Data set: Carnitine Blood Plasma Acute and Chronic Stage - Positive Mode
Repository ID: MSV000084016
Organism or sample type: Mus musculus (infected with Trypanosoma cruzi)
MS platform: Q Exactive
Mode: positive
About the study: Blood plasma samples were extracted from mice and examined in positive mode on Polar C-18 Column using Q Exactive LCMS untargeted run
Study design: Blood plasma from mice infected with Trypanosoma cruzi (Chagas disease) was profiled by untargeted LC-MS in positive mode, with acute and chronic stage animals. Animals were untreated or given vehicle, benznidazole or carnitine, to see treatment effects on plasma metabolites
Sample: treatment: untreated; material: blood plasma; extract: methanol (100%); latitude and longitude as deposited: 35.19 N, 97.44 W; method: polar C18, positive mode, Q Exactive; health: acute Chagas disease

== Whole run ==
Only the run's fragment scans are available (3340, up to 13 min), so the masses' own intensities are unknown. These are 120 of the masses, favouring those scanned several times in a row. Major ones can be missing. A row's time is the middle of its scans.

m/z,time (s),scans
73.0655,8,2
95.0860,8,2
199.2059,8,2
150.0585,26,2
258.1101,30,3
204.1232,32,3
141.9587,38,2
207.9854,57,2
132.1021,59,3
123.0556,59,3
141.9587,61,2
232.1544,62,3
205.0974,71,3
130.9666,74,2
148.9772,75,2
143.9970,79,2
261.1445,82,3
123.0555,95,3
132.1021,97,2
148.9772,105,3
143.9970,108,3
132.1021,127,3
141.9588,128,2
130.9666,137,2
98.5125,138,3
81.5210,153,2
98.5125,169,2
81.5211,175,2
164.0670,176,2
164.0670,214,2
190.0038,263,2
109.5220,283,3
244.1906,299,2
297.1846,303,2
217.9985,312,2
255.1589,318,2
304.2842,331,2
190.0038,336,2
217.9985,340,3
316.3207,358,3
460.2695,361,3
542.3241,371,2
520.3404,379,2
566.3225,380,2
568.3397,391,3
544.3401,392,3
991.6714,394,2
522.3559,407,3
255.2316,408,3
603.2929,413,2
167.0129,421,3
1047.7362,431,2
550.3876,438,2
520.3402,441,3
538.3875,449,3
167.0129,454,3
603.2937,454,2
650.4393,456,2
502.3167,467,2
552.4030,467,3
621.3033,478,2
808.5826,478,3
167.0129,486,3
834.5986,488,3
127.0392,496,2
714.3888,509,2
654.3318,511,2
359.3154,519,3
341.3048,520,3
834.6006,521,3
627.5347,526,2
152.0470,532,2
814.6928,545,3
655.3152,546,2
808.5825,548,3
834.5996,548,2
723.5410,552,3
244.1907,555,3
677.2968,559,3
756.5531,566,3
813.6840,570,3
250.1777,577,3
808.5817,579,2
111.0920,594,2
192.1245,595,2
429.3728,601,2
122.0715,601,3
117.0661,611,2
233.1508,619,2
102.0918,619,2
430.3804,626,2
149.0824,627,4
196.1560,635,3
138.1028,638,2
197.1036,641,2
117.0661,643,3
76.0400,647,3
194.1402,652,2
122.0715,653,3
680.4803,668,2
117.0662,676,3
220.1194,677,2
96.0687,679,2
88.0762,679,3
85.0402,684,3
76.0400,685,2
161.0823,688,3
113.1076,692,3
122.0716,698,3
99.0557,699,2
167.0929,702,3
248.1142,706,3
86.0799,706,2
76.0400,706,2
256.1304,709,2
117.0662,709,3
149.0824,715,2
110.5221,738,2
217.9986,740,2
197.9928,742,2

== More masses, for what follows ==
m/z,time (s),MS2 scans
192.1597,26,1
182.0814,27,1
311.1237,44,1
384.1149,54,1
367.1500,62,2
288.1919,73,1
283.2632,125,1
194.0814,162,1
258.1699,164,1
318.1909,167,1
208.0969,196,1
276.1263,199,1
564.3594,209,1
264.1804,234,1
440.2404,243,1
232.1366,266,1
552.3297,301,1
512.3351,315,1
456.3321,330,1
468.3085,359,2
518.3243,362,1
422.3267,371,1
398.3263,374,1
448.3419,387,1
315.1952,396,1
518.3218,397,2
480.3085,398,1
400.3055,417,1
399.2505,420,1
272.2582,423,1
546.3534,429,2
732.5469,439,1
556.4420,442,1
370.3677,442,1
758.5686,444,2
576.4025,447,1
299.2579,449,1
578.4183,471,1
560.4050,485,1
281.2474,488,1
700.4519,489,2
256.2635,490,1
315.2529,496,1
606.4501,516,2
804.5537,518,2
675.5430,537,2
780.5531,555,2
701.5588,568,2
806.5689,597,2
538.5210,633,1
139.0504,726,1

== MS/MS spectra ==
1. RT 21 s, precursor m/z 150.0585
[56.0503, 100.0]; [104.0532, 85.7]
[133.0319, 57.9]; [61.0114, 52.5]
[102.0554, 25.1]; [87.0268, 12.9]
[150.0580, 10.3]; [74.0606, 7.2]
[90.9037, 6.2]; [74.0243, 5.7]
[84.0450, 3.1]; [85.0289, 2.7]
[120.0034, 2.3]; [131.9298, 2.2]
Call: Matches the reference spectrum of Methionine. Formula C5H11NO2S, ion [M+H]+, structure CSCCC(N)C(=O)O. Regioisomers cannot be ruled out by MS2.
Fragment ions: 150.0580 precursor; 133.0319 C5H9O2S+; 104.0532 C4H10NS+; 102.0554 C4H8NO2+; 87.0268 C4H7S+; 85.0289 C4H5O2+; 84.0450 C4H6NO+; 74.0606 C3H8NO+; 74.0243 C2H4NO2+; 61.0114 C2H5S+; 56.0503 C3H6N+

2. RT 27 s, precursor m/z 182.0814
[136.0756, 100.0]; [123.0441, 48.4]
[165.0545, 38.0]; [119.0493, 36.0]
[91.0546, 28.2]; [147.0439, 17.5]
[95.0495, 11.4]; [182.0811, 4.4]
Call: Putatively Tyrosine (C9H11NO3, [M+H]+): NC(Cc1ccc(O)cc1)C(=O)O Stereochemistry is not determined.
Fragment ions: 182.0811 precursor; 165.0545 C9H9O3+; 147.0439 C9H7O2+; 136.0756 C8H10NO+; 123.0441 C7H7O2+; 119.0493 C8H7O+; 95.0495 C6H7O+; 91.0546 C7H7+

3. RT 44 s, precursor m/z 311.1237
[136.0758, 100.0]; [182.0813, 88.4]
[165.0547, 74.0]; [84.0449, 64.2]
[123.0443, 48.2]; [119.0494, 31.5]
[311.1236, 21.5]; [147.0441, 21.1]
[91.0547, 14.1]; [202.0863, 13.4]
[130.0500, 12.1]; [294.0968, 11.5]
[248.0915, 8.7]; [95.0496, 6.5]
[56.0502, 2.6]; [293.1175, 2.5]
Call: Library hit: Glutamyltyrosine; C14H18N2O6; [M+H]+; NC(CCC(=O)NC(Cc1ccc(O)cc1)C(=O)O)C(=O)O. Isomers are not excluded.
Fragment ions: 311.1236 precursor; 294.0968 C14H16NO6+; 248.0915 C13H14NO4+; 202.0863 C12H12NO2+; 182.0813 C9H12NO3+ (piece *NC(Cc1ccc(O)cc1)C(=O)O); 165.0547 C9H9O3+ (piece *C(Cc1ccc(O)cc1)C(=O)O); 147.0441 C9H7O2+; 136.0758 C8H10NO+ tyrosine immonium; 130.0500 C5H8NO3+ (piece *C(=O)CCC(N)C(=O)O); 123.0443 C7H7O2+; 119.0494 C8H7O+; 95.0496 C6H7O+ (piece *c1ccc(O)cc1); 91.0547 C7H7+ benzyl/tropylium; 84.0449 C4H6NO+

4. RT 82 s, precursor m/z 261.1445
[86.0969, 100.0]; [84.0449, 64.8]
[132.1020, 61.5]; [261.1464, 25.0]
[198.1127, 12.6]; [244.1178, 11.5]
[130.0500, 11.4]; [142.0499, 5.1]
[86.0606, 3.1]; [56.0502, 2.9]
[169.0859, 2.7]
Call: C11H20N2O5, seen as [M+H]+. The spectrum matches gamma-Glutamylleucine, CC(C)CC(NC(=O)CCC(N)C(=O)O)C(=O)O (MSI level 2). No standard was run, so an isomer is possible.
Fragment ions: 261.1464 precursor; 244.1178 C11H18NO5+; 198.1127 C10H16NO3+; 169.0859 C9H13O3+; 142.0499 C6H8NO3+; 132.1020 C6H14NO2+; 130.0500 C5H8NO3+; 86.0969 C5H12N+; 86.0606 C4H8NO+; 84.0449 C4H6NO+; 56.0502 C3H6N+

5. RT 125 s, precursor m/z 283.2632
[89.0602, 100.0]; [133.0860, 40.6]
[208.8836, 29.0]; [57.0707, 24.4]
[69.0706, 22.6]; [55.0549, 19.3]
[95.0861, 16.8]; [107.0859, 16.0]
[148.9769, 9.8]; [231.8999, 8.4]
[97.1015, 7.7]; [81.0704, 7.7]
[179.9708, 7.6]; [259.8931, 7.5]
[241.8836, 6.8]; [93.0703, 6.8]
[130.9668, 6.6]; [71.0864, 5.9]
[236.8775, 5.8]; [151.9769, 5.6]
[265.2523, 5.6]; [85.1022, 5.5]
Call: Tentatively the lipid FA 18:1 (C18H34O2, [M+H]+).
Fragment ions: 265.2523 C18H33O+; 107.0859 C8H11+; 97.1015 C7H13+; 95.0861 C7H11+; 93.0703 C7H9+; 85.1022 C6H13+; 81.0704 C6H9+; 71.0864 C5H11+; 69.0706 C5H9+; 57.0707 C4H9+; 55.0549 C4H7+

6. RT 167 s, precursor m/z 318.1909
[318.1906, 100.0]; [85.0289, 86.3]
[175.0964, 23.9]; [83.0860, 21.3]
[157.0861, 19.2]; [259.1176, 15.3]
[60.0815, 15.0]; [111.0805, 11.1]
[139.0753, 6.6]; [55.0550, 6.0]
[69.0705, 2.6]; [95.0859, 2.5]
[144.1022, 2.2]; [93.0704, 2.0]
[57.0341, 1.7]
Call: Tentatively the lipid CAR 8:1;O2 (C15H27NO6, [M+H]+).
Fragment ions: 318.1906 precursor; 259.1176 C12H19O6+; 175.0964 C8H15O4+; 157.0861 C8H13O3+; 139.0753 C8H11O2+; 111.0805 C7H11O+; 85.0289 C4H5O2+; 83.0860 C6H11+; 60.0815 C3H10N+; 55.0550 C4H7+

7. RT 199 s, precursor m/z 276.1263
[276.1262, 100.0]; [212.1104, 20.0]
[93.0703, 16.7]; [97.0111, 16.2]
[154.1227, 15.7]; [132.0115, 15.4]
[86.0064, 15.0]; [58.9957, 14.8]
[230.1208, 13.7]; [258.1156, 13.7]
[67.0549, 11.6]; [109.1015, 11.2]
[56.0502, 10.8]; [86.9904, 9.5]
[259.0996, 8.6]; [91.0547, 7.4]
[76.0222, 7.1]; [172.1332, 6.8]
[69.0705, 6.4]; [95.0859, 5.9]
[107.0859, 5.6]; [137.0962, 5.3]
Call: [M+H]+ of C12H21NO4S; best candidate, uncertain: 2-(7-carboxyheptyl)-1,3-thiazolidine-4-carboxylic acid, O=C(O)CCCCCCCC1NC(C(=O)O)CS1.
Fragment ions: 276.1262 precursor; 259.0996 C12H19O4S+; 258.1156 C12H20NO3S+; 230.1208 C11H20NO2S+; 212.1104 C11H18NOS+; 172.1332 C9H18NO2+; 154.1227 C9H16NO+; 137.0962 C9H13O+; 132.0115 C4H6NO2S+; 109.1015 C8H13+; 107.0859 C8H11+; 97.0111 C5H5S+; 95.0859 C7H11+; 93.0703 C7H9+; 91.0547 C7H7+; 86.9904 C3H3OS+; 86.0064 C3H4NS+; 76.0222 C2H6NS+; 69.0705 C5H9+; 67.0549 C5H7+; 58.9957 C2H3S+; 56.0502 C3H6N+
Chance of each structure for C12H21NO4S [M+H]+: 2-(7-carboxyheptyl)-1,3-thiazolidine-4-carboxylic acid, O=C(O)CCCCCCCC1NC(C(=O)O)CS1: 0.68; something else: 0.32

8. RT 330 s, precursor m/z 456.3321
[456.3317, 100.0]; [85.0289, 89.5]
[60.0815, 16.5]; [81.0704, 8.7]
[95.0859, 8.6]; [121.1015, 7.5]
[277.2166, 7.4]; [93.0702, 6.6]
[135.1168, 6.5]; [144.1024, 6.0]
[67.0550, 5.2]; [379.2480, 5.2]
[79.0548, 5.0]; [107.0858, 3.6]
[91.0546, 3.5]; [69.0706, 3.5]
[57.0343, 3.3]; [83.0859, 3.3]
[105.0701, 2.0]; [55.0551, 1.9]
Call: Fragments are those of a acylcarnitine. Mass fits CAR 18:2;O2, C25H45NO6, as [M+H]+. Only the carbons, unsaturation and extra oxygens of the chain are known.
Fragment ions: 456.3317 precursor; 379.2480 C22H35O5+; 277.2166 C18H29O2+; 144.1024 C7H14NO2+; 135.1168 C10H15+; 121.1015 C9H13+; 107.0858 C8H11+; 95.0859 C7H11+; 93.0702 C7H9+; 85.0289 C4H5O2+; 81.0704 C6H9+; 79.0548 C6H7+; 67.0550 C5H7+; 60.0815 C3H10N+

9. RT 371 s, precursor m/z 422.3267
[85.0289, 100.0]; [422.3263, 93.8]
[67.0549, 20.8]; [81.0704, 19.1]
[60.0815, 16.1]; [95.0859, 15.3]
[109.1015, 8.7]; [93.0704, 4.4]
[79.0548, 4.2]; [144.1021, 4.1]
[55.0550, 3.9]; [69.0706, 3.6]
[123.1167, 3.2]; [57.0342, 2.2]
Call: Lipid: CAR 18:3 (C25H43NO4, [M+H]+). The chain is known only by its carbons and double bonds.
Fragment ions: 422.3263 precursor; 144.1021 C7H14NO2+; 109.1015 C8H13+; 95.0859 C7H11+; 93.0704 C7H9+; 85.0289 C4H5O2+; 81.0704 C6H9+; 79.0548 C6H7+; 67.0549 C5H7+; 60.0815 C3H10N+

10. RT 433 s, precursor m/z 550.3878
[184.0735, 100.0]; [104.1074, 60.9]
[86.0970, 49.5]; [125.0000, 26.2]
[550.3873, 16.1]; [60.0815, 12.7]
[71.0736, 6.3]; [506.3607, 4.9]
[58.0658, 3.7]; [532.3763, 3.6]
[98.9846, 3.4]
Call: LPC 20:1, C28H56NO7P, [M+H]+; lysophosphatidylcholine by its class-specific fragments. Double-bond position and branching are not determined.
Fragment ions: 550.3873 precursor; 506.3607 C26H53NO6P+; 184.0735 C5H15NO4P+; 125.0000 C2H6O4P+; 104.1074 C5H14NO+; 86.0970 C5H12N+; 60.0815 C3H10N+

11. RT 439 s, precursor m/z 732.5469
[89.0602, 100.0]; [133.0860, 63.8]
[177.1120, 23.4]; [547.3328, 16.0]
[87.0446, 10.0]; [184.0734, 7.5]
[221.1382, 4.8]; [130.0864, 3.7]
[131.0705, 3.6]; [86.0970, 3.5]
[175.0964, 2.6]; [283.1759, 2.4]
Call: [M+NH4]+ of C36H74O13; a weak lead is CCCCCCCCCCCCOCCOCCOCCOCCOCCOCCOCCOCCOCCOCCOCCOCCO or something close to it.
Fragment ions: 547.3328 C24H51O13+; 221.1382 C10H21O5+; 177.1120 C8H17O4+; 133.0860 C6H13O3+; 89.0602 C4H9O2+; 87.0446 C4H7O2+

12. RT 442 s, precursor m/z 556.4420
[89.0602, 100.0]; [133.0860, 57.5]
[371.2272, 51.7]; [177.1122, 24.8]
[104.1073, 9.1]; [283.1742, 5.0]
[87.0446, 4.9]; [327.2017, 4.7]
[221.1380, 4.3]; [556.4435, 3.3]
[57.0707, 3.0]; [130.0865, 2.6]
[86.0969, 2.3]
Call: Likely Octaethylene glycol monododecyl ether, CCCCCCCCCCCCOCCOCCOCCOCCOCCOCCOCCOCCO or a close isomer (C28H58O9, [M+NH4]+). Likely class: Organooxygen compounds.
Fragment ions: 556.4435 precursor; 371.2272 C16H35O9+; 327.2017 C14H31O8+; 221.1380 C10H21O5+; 177.1122 C8H17O4+; 133.0860 C6H13O3+; 89.0602 C4H9O2+; 87.0446 C4H7O2+

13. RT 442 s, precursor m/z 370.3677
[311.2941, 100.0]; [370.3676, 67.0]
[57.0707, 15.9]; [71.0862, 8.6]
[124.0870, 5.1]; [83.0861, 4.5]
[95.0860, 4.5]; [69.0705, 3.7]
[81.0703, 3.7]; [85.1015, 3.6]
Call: Likely Choline stearate, CCCCCCCCCCCCCCCCCC(=O)OCC[N+](C)(C)C or a close isomer (C23H48NO2, [M]+).
Fragment ions: 370.3676 precursor; 311.2941 C20H39O2+; 95.0860 C7H11+; 83.0861 C6H11+; 71.0862 C5H11+; 57.0707 C4H9+

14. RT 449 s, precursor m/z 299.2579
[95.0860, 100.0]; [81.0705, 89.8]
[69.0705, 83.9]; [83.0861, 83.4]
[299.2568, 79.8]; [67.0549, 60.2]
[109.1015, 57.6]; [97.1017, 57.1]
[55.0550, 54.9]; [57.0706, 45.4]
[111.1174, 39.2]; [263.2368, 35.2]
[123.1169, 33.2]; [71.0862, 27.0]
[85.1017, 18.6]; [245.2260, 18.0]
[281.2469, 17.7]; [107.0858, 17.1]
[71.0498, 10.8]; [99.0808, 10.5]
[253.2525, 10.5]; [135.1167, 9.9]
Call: C18H36O4, seen as [M+H-H2O]+. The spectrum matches 9,10-Dihydroxystearic acid, CCCCCCCCC(O)C(O)CCCCCCCC(=O)O (MSI level 2). Branching and double-bond position are not determined by this spectrum.
Fragment ions: 299.2568 precursor; 263.2368 C18H31O+; 253.2525 C17H33O+; 123.1169 C9H15+; 111.1174 C8H15+; 109.1015 C8H13+; 97.1017 C7H13+; 95.0860 C7H11+; 85.1017 C6H13+; 83.0861 C6H11+; 81.0705 C6H9+; 71.0862 C5H11+; 69.0705 C5H9+; 67.0549 C5H7+; 57.0706 C4H9+; 55.0550 C4H7+

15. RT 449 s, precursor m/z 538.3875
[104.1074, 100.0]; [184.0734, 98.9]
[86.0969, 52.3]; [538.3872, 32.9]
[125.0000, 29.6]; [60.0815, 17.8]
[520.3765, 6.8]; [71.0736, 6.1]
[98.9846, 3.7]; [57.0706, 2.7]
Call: Level 3: LPC 19:0 | C27H56NO7P | [M+H]+.
Fragment ions: 538.3872 precursor; 520.3765 C27H55NO6P+; 184.0734 C5H15NO4P+; 125.0000 C2H6O4P+; 104.1074 C5H14NO+; 86.0969 C5H12N+; 60.0815 C3H10N+

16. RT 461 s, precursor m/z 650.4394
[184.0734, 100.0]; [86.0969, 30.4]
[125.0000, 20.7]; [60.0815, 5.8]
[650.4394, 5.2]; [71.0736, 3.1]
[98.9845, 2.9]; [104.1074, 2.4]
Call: Likely the lipid PC 25:1;O (C33H65NO9P, [M]+).
Fragment ions: 650.4394 precursor; 184.0734 C5H15NO4P+; 125.0000 C2H6O4P+; 86.0969 C5H12N+; 60.0815 C3H10N+

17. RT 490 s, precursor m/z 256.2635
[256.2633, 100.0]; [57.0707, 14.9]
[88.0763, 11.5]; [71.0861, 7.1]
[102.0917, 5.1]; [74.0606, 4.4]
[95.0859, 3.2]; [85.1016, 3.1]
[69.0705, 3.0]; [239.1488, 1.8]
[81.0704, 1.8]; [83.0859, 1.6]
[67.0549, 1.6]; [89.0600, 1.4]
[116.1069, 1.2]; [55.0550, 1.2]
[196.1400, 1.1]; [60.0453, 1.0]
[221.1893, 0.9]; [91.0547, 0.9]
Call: C16H33NO, seen as [M+H]+. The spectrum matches Palmitamide, CCCCCCCCCCCCCCCC(N)=O (MSI level 2). Shorthand FA 16:0 amide. Chain, branch and double-bond positions are not determined.
Fragment ions: 256.2633 precursor; 116.1069 C6H14NO+; 102.0917 C5H12NO+; 95.0859 C7H11+; 88.0763 C4H10NO+; 85.1016 C6H13+; 83.0859 C6H11+; 81.0704 C6H9+; 74.0606 C3H8NO+; 71.0861 C5H11+; 69.0705 C5H9+; 67.0549 C5H7+; 57.0707 C4H9+; 55.0550 C4H7+

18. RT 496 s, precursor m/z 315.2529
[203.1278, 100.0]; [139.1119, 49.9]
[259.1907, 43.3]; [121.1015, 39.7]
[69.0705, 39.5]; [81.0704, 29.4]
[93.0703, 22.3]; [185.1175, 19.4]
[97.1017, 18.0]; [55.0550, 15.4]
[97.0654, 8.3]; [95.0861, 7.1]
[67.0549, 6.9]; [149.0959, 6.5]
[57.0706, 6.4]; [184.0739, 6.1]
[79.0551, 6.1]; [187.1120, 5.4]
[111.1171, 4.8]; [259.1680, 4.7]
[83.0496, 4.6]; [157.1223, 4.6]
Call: Level 2: Dibutyl sebacate | C18H34O4 | [M+H]+ | CCCCOC(=O)CCCCCCCCC(=O)OCCCC.
Fragment ions: 259.1907 C14H27O4+ (piece *OC(=O)CCCCCCCCC(=O)OCCCC); 203.1278 C10H19O4+; 185.1175 C10H17O3+; 157.1223 C9H17O2+ (piece *CCCCC(=O)OCCCC); 149.0959 C10H13O+; 139.1119 C9H15O+; 121.1015 C9H13+; 111.1171 C8H15+; 97.1017 C7H13+; 97.0654 C6H9O+; 95.0861 C7H11+; 93.0703 C7H9+; 83.0496 C5H7O+; 81.0704 C6H9+; 79.0551 C6H7+; 69.0705 C5H9+; 67.0549 C5H7+; 57.0706 C4H9+ (piece *CCCC); 55.0550 C4H7+

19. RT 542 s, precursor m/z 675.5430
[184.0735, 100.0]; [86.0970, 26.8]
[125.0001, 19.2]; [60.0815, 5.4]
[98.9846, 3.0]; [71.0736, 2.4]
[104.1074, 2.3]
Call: SM 32:1;O2, C37H75N2O6P, [M+H]+; sphingomyelin by its class-specific fragments.
Fragment ions: 184.0735 C5H15NO4P+; 125.0001 C2H6O4P+; 86.0970 C5H12N+; 60.0815 C3H10N+

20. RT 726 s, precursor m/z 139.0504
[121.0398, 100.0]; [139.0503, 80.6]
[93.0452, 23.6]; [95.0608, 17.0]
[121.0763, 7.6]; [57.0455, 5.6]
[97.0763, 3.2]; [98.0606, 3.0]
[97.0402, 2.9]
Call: Putatively Urocanic acid (C6H6N2O2, [M+H]+): O=C(O)C=Cc1cnc[nH]1 No standard was run, so an isomer is possible.
Fragment ions: 139.0503 precursor; 121.0398 C6H5N2O+; 97.0402 C4H5N2O+; 95.0608 C5H7N2+; 93.0452 C5H5N2+

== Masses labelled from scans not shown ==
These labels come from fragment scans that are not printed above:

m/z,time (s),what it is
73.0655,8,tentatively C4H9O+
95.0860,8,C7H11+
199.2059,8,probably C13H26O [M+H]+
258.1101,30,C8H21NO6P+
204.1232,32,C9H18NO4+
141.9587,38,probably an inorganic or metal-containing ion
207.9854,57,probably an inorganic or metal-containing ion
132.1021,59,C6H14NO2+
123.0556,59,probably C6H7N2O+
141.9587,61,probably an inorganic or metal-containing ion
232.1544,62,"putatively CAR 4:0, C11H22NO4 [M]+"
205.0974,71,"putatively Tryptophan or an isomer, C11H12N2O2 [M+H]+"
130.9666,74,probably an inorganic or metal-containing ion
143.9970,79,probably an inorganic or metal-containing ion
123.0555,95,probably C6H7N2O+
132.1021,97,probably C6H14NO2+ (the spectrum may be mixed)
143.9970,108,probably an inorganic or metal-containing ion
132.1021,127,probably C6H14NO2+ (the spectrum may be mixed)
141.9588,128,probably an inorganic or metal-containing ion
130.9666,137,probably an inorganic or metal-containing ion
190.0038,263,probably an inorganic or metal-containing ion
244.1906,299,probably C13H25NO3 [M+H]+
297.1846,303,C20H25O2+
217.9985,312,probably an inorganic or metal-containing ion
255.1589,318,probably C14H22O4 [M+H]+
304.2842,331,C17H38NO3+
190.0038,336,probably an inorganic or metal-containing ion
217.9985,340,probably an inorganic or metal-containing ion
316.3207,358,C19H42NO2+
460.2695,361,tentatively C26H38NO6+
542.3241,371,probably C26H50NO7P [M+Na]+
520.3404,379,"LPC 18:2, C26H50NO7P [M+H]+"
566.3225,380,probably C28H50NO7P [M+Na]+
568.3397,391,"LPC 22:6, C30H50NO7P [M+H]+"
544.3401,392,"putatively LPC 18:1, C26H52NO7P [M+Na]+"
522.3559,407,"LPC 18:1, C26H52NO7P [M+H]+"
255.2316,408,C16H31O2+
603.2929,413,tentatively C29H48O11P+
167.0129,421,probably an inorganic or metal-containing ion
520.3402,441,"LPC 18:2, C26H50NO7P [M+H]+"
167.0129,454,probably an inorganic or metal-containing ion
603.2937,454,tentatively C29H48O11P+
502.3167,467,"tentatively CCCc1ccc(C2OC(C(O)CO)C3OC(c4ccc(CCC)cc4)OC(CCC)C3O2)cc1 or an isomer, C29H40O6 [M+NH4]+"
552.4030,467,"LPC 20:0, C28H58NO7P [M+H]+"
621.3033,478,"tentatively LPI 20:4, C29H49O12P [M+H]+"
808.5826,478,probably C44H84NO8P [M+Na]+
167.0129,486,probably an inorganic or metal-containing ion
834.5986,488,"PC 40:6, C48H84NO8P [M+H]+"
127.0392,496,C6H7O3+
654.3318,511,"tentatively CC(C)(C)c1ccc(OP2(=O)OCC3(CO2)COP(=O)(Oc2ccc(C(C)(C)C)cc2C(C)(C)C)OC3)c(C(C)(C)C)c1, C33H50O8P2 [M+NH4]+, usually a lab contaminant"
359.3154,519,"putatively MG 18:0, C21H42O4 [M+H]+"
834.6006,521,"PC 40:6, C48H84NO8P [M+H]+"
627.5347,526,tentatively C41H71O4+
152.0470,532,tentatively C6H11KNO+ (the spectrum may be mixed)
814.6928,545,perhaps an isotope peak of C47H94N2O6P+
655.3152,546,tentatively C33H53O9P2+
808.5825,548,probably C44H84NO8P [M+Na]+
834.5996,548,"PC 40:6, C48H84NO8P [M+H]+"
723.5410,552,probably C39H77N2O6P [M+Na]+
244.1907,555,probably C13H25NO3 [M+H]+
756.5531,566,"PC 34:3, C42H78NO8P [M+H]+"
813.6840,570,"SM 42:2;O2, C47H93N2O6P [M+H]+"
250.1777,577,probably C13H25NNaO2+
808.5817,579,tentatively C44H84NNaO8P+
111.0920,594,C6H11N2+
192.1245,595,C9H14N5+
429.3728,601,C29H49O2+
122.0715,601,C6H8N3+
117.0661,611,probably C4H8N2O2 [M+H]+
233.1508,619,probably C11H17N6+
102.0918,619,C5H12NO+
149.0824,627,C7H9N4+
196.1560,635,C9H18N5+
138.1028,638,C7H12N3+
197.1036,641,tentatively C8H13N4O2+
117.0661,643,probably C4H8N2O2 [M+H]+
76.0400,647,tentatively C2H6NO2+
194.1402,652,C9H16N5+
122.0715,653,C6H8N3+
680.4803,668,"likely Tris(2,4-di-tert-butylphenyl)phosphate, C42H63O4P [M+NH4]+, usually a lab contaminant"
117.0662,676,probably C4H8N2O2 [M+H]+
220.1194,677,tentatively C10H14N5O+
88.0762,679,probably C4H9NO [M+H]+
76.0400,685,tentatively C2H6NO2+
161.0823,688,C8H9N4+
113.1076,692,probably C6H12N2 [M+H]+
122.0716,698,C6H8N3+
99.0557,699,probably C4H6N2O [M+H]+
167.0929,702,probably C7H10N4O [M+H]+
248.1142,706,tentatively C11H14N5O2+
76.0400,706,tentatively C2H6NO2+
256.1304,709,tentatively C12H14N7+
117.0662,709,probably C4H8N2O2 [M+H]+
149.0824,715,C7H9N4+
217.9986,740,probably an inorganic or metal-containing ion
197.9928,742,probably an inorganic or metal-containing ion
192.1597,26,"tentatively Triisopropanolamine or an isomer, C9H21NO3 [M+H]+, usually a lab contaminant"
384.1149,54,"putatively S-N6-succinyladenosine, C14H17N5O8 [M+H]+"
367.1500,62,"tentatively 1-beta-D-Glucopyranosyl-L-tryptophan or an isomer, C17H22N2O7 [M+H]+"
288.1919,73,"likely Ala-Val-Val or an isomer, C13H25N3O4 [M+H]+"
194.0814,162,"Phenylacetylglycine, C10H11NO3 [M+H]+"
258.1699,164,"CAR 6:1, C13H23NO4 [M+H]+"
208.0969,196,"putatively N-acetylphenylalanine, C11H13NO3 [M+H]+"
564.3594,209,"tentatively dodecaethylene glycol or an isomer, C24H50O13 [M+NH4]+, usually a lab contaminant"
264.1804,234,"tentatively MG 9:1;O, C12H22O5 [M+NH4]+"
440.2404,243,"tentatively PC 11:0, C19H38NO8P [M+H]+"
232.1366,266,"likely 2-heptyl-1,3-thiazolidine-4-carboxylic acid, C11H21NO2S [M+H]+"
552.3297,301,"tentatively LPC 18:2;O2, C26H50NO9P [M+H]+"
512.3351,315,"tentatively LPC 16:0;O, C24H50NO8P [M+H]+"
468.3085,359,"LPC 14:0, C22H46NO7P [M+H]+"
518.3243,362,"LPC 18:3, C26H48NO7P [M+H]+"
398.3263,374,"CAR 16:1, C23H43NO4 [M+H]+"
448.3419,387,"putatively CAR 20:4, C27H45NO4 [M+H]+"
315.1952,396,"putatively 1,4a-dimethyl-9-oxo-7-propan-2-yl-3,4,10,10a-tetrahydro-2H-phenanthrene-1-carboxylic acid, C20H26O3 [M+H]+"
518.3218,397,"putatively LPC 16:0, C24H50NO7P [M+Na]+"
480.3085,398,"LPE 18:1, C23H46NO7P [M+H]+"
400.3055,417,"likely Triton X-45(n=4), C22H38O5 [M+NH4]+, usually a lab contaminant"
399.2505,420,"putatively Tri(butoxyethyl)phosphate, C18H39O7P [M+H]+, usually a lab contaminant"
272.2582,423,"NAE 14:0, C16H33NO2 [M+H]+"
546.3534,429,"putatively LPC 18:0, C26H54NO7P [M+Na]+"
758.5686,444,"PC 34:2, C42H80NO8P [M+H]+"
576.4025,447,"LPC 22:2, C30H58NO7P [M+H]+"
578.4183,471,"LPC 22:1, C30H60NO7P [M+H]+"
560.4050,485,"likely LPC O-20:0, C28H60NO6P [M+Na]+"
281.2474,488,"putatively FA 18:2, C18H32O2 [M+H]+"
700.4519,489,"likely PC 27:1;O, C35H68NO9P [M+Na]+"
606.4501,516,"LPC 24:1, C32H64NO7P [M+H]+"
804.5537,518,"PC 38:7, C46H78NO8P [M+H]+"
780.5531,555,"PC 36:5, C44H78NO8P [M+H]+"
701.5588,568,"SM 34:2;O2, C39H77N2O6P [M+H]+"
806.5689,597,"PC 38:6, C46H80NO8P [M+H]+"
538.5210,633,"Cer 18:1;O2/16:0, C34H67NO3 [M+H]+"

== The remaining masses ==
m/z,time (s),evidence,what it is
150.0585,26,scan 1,"putatively Methionine, C5H11NO2S [M+H]+"
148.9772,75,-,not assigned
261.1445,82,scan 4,"putatively gamma-Glutamylleucine or an isomer, C11H20N2O5 [M+H]+"
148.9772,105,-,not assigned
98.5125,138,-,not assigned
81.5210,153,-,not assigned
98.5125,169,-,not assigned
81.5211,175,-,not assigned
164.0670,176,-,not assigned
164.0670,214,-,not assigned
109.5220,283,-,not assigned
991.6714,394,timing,probably [2M+H]+ of the molecule that gives 518.3218 (putatively LPC 16:0)
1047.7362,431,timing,probably [2M+H]+ of the molecule that gives 546.3534 (putatively LPC 18:0)
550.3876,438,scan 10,"LPC 20:1, C28H56NO7P [M+H]+"
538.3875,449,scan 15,"LPC 19:0, C27H56NO7P [M+H]+"
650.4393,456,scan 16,"likely PC 25:1;O, C33H65NO9P [M]+"
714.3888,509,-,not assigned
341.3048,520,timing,probably [M+H-H2O]+ of the molecule that gives 359.3154 (putatively MG 18:0)
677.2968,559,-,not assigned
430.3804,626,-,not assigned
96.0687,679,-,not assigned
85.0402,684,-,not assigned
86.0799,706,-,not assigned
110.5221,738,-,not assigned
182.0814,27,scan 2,"putatively Tyrosine, C9H11NO3 [M+H]+"
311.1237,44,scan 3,"putatively Glutamyltyrosine, C14H18N2O6 [M+H]+"
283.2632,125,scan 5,"tentatively FA 18:1, C18H34O2 [M+H]+"
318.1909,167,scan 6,"tentatively CAR 8:1;O2, C15H27NO6 [M+H]+"
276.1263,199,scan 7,"tentatively 2-(7-carboxyheptyl)-1,3-thiazolidine-4-carboxylic acid, C12H21NO4S [M+H]+"
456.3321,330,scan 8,"CAR 18:2;O2, C25H45NO6 [M+H]+"
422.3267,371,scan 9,"CAR 18:3, C25H43NO4 [M+H]+"
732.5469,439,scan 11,"tentatively CCCCCCCCCCCCOCCOCCOCCOCCOCCOCCOCCOCCOCCOCCOCCOCCO or an isomer, C36H74O13 [M+NH4]+, usually a lab contaminant"
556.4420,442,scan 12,"likely Octaethylene glycol monododecyl ether or an isomer, C28H58O9 [M+NH4]+, usually a lab contaminant"
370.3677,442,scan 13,"likely Choline stearate or an isomer, C23H48NO2 [M]+"
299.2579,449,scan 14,"putatively 9,10-Dihydroxystearic acid or an isomer, C18H36O4 [M+H-H2O]+"
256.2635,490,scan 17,"putatively Palmitamide or an isomer, C16H33NO [M+H]+, usually a lab contaminant"
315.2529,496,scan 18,"putatively Dibutyl sebacate, C18H34O4 [M+H]+, usually a lab contaminant"
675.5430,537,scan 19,"SM 32:1;O2, C37H75N2O6P [M+H]+"
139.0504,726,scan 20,"putatively Urocanic acid, C6H6N2O2 [M+H]+"

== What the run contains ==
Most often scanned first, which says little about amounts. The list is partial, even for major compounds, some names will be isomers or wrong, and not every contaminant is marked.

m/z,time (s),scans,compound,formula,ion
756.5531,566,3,PC 34:3,C42H78NO8P,[M+H]+
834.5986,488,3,PC 40:6,C48H84NO8P,[M+H]+
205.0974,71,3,putatively Tryptophan or an isomer,C11H12N2O2,[M+H]+
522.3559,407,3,LPC 18:1,C26H52NO7P,[M+H]+
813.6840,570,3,SM 42:2;O2,C47H93N2O6P,[M+H]+
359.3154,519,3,putatively MG 18:0,C21H42O4,[M+H]+
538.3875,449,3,LPC 19:0,C27H56NO7P,[M+H]+
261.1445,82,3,putatively gamma-Glutamylleucine or an isomer,C11H20N2O5,[M+H]+
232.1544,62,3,putatively CAR 4:0,C11H22NO4,[M]+
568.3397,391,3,LPC 22:6,C30H50NO7P,[M+H]+
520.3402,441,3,LPC 18:2,C26H50NO7P,[M+H]+
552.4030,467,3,LPC 20:0,C28H58NO7P,[M+H]+
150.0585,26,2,putatively Methionine,C5H11NO2S,[M+H]+
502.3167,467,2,tentatively CCCc1ccc(C2OC(C(O)CO)C3OC(c4ccc(CCC)cc4)OC(CCC)C3O2)cc1 or an isomer,C29H40O6,[M+NH4]+
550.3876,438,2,LPC 20:1,C28H56NO7P,[M+H]+
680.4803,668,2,"likely Tris(2,4-di-tert-butylphenyl)phosphate, usually a lab contaminant",C42H63O4P,[M+NH4]+
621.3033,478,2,tentatively LPI 20:4,C29H49O12P,[M+H]+
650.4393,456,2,likely PC 25:1;O,C33H65NO9P,[M]+
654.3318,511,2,"tentatively CC(C)(C)c1ccc(OP2(=O)OCC3(CO2)COP(=O)(Oc2ccc(C(C)(C)C)cc2C(C)(C)C)OC3)c(C(C)(C)C)c1, usually a lab contaminant",C33H50O8P2,[M+NH4]+
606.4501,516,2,LPC 24:1,C32H64NO7P,[M+H]+
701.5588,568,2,SM 34:2;O2,C39H77N2O6P,[M+H]+
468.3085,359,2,LPC 14:0,C22H46NO7P,[M+H]+
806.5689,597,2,PC 38:6,C46H80NO8P,[M+H]+
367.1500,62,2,tentatively 1-beta-D-Glucopyranosyl-L-tryptophan or an isomer,C17H22N2O7,[M+H]+
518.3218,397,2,putatively LPC 16:0,C24H50NO7P,[M+Na]+
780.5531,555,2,PC 36:5,C44H78NO8P,[M+H]+
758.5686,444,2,PC 34:2,C42H80NO8P,[M+H]+
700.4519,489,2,likely PC 27:1;O,C35H68NO9P,[M+Na]+
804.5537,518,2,PC 38:7,C46H78NO8P,[M+H]+
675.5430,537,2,SM 32:1;O2,C37H75N2O6P,[M+H]+
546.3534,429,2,putatively LPC 18:0,C26H54NO7P,[M+Na]+
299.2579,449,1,"putatively 9,10-Dihydroxystearic acid or an isomer",C18H36O4,[M+H-H2O]+
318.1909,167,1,tentatively CAR 8:1;O2,C15H27NO6,[M+H]+
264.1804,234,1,tentatively MG 9:1;O,C12H22O5,[M+NH4]+
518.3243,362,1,LPC 18:3,C26H48NO7P,[M+H]+
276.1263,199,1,"tentatively 2-(7-carboxyheptyl)-1,3-thiazolidine-4-carboxylic acid",C12H21NO4S,[M+H]+
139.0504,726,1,putatively Urocanic acid,C6H6N2O2,[M+H]+
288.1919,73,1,likely Ala-Val-Val or an isomer,C13H25N3O4,[M+H]+
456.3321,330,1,CAR 18:2;O2,C25H45NO6,[M+H]+
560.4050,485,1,likely LPC O-20:0,C28H60NO6P,[M+Na]+
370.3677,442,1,likely Choline stearate or an isomer,C23H48NO2,[M]+
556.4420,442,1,"likely Octaethylene glycol monododecyl ether or an isomer, usually a lab contaminant",C28H58O9,[M+NH4]+
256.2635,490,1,"putatively Palmitamide or an isomer, usually a lab contaminant",C16H33NO,[M+H]+
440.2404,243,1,tentatively PC 11:0,C19H38NO8P,[M+H]+
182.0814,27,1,putatively Tyrosine,C9H11NO3,[M+H]+
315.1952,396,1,"putatively 1,4a-dimethyl-9-oxo-7-propan-2-yl-3,4,10,10a-tetrahydro-2H-phenanthrene-1-carboxylic acid",C20H26O3,[M+H]+
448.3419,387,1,putatively CAR 20:4,C27H45NO4,[M+H]+
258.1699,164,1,CAR 6:1,C13H23NO4,[M+H]+
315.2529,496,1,"putatively Dibutyl sebacate, usually a lab contaminant",C18H34O4,[M+H]+
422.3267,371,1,CAR 18:3,C25H43NO4,[M+H]+
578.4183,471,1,LPC 22:1,C30H60NO7P,[M+H]+
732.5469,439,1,"tentatively CCCCCCCCCCCCOCCOCCOCCOCCOCCOCCOCCOCCOCCOCCOCCOCCO or an isomer, usually a lab contaminant",C36H74O13,[M+NH4]+
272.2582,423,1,NAE 14:0,C16H33NO2,[M+H]+
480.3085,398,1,LPE 18:1,C23H46NO7P,[M+H]+
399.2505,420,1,"putatively Tri(butoxyethyl)phosphate, usually a lab contaminant",C18H39O7P,[M+H]+
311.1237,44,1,putatively Glutamyltyrosine,C14H18N2O6,[M+H]+
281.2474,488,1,putatively FA 18:2,C18H32O2,[M+H]+
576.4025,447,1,LPC 22:2,C30H58NO7P,[M+H]+
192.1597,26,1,"tentatively Triisopropanolamine or an isomer, usually a lab contaminant",C9H21NO3,[M+H]+
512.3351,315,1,tentatively LPC 16:0;O,C24H50NO8P,[M+H]+
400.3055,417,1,"likely Triton X-45(n=4), usually a lab contaminant",C22H38O5,[M+NH4]+
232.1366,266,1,"likely 2-heptyl-1,3-thiazolidine-4-carboxylic acid",C11H21NO2S,[M+H]+
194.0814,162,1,Phenylacetylglycine,C10H11NO3,[M+H]+
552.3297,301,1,tentatively LPC 18:2;O2,C26H50NO9P,[M+H]+
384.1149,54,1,putatively S-N6-succinyladenosine,C14H17N5O8,[M+H]+
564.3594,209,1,"tentatively dodecaethylene glycol or an isomer, usually a lab contaminant",C24H50O13,[M+NH4]+
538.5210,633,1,Cer 18:1;O2/16:0,C34H67NO3,[M+H]+
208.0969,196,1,putatively N-acetylphenylalanine,C11H13NO3,[M+H]+
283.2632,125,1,tentatively FA 18:1,C18H34O2,[M+H]+
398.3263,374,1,CAR 16:1,C23H43NO4,[M+H]+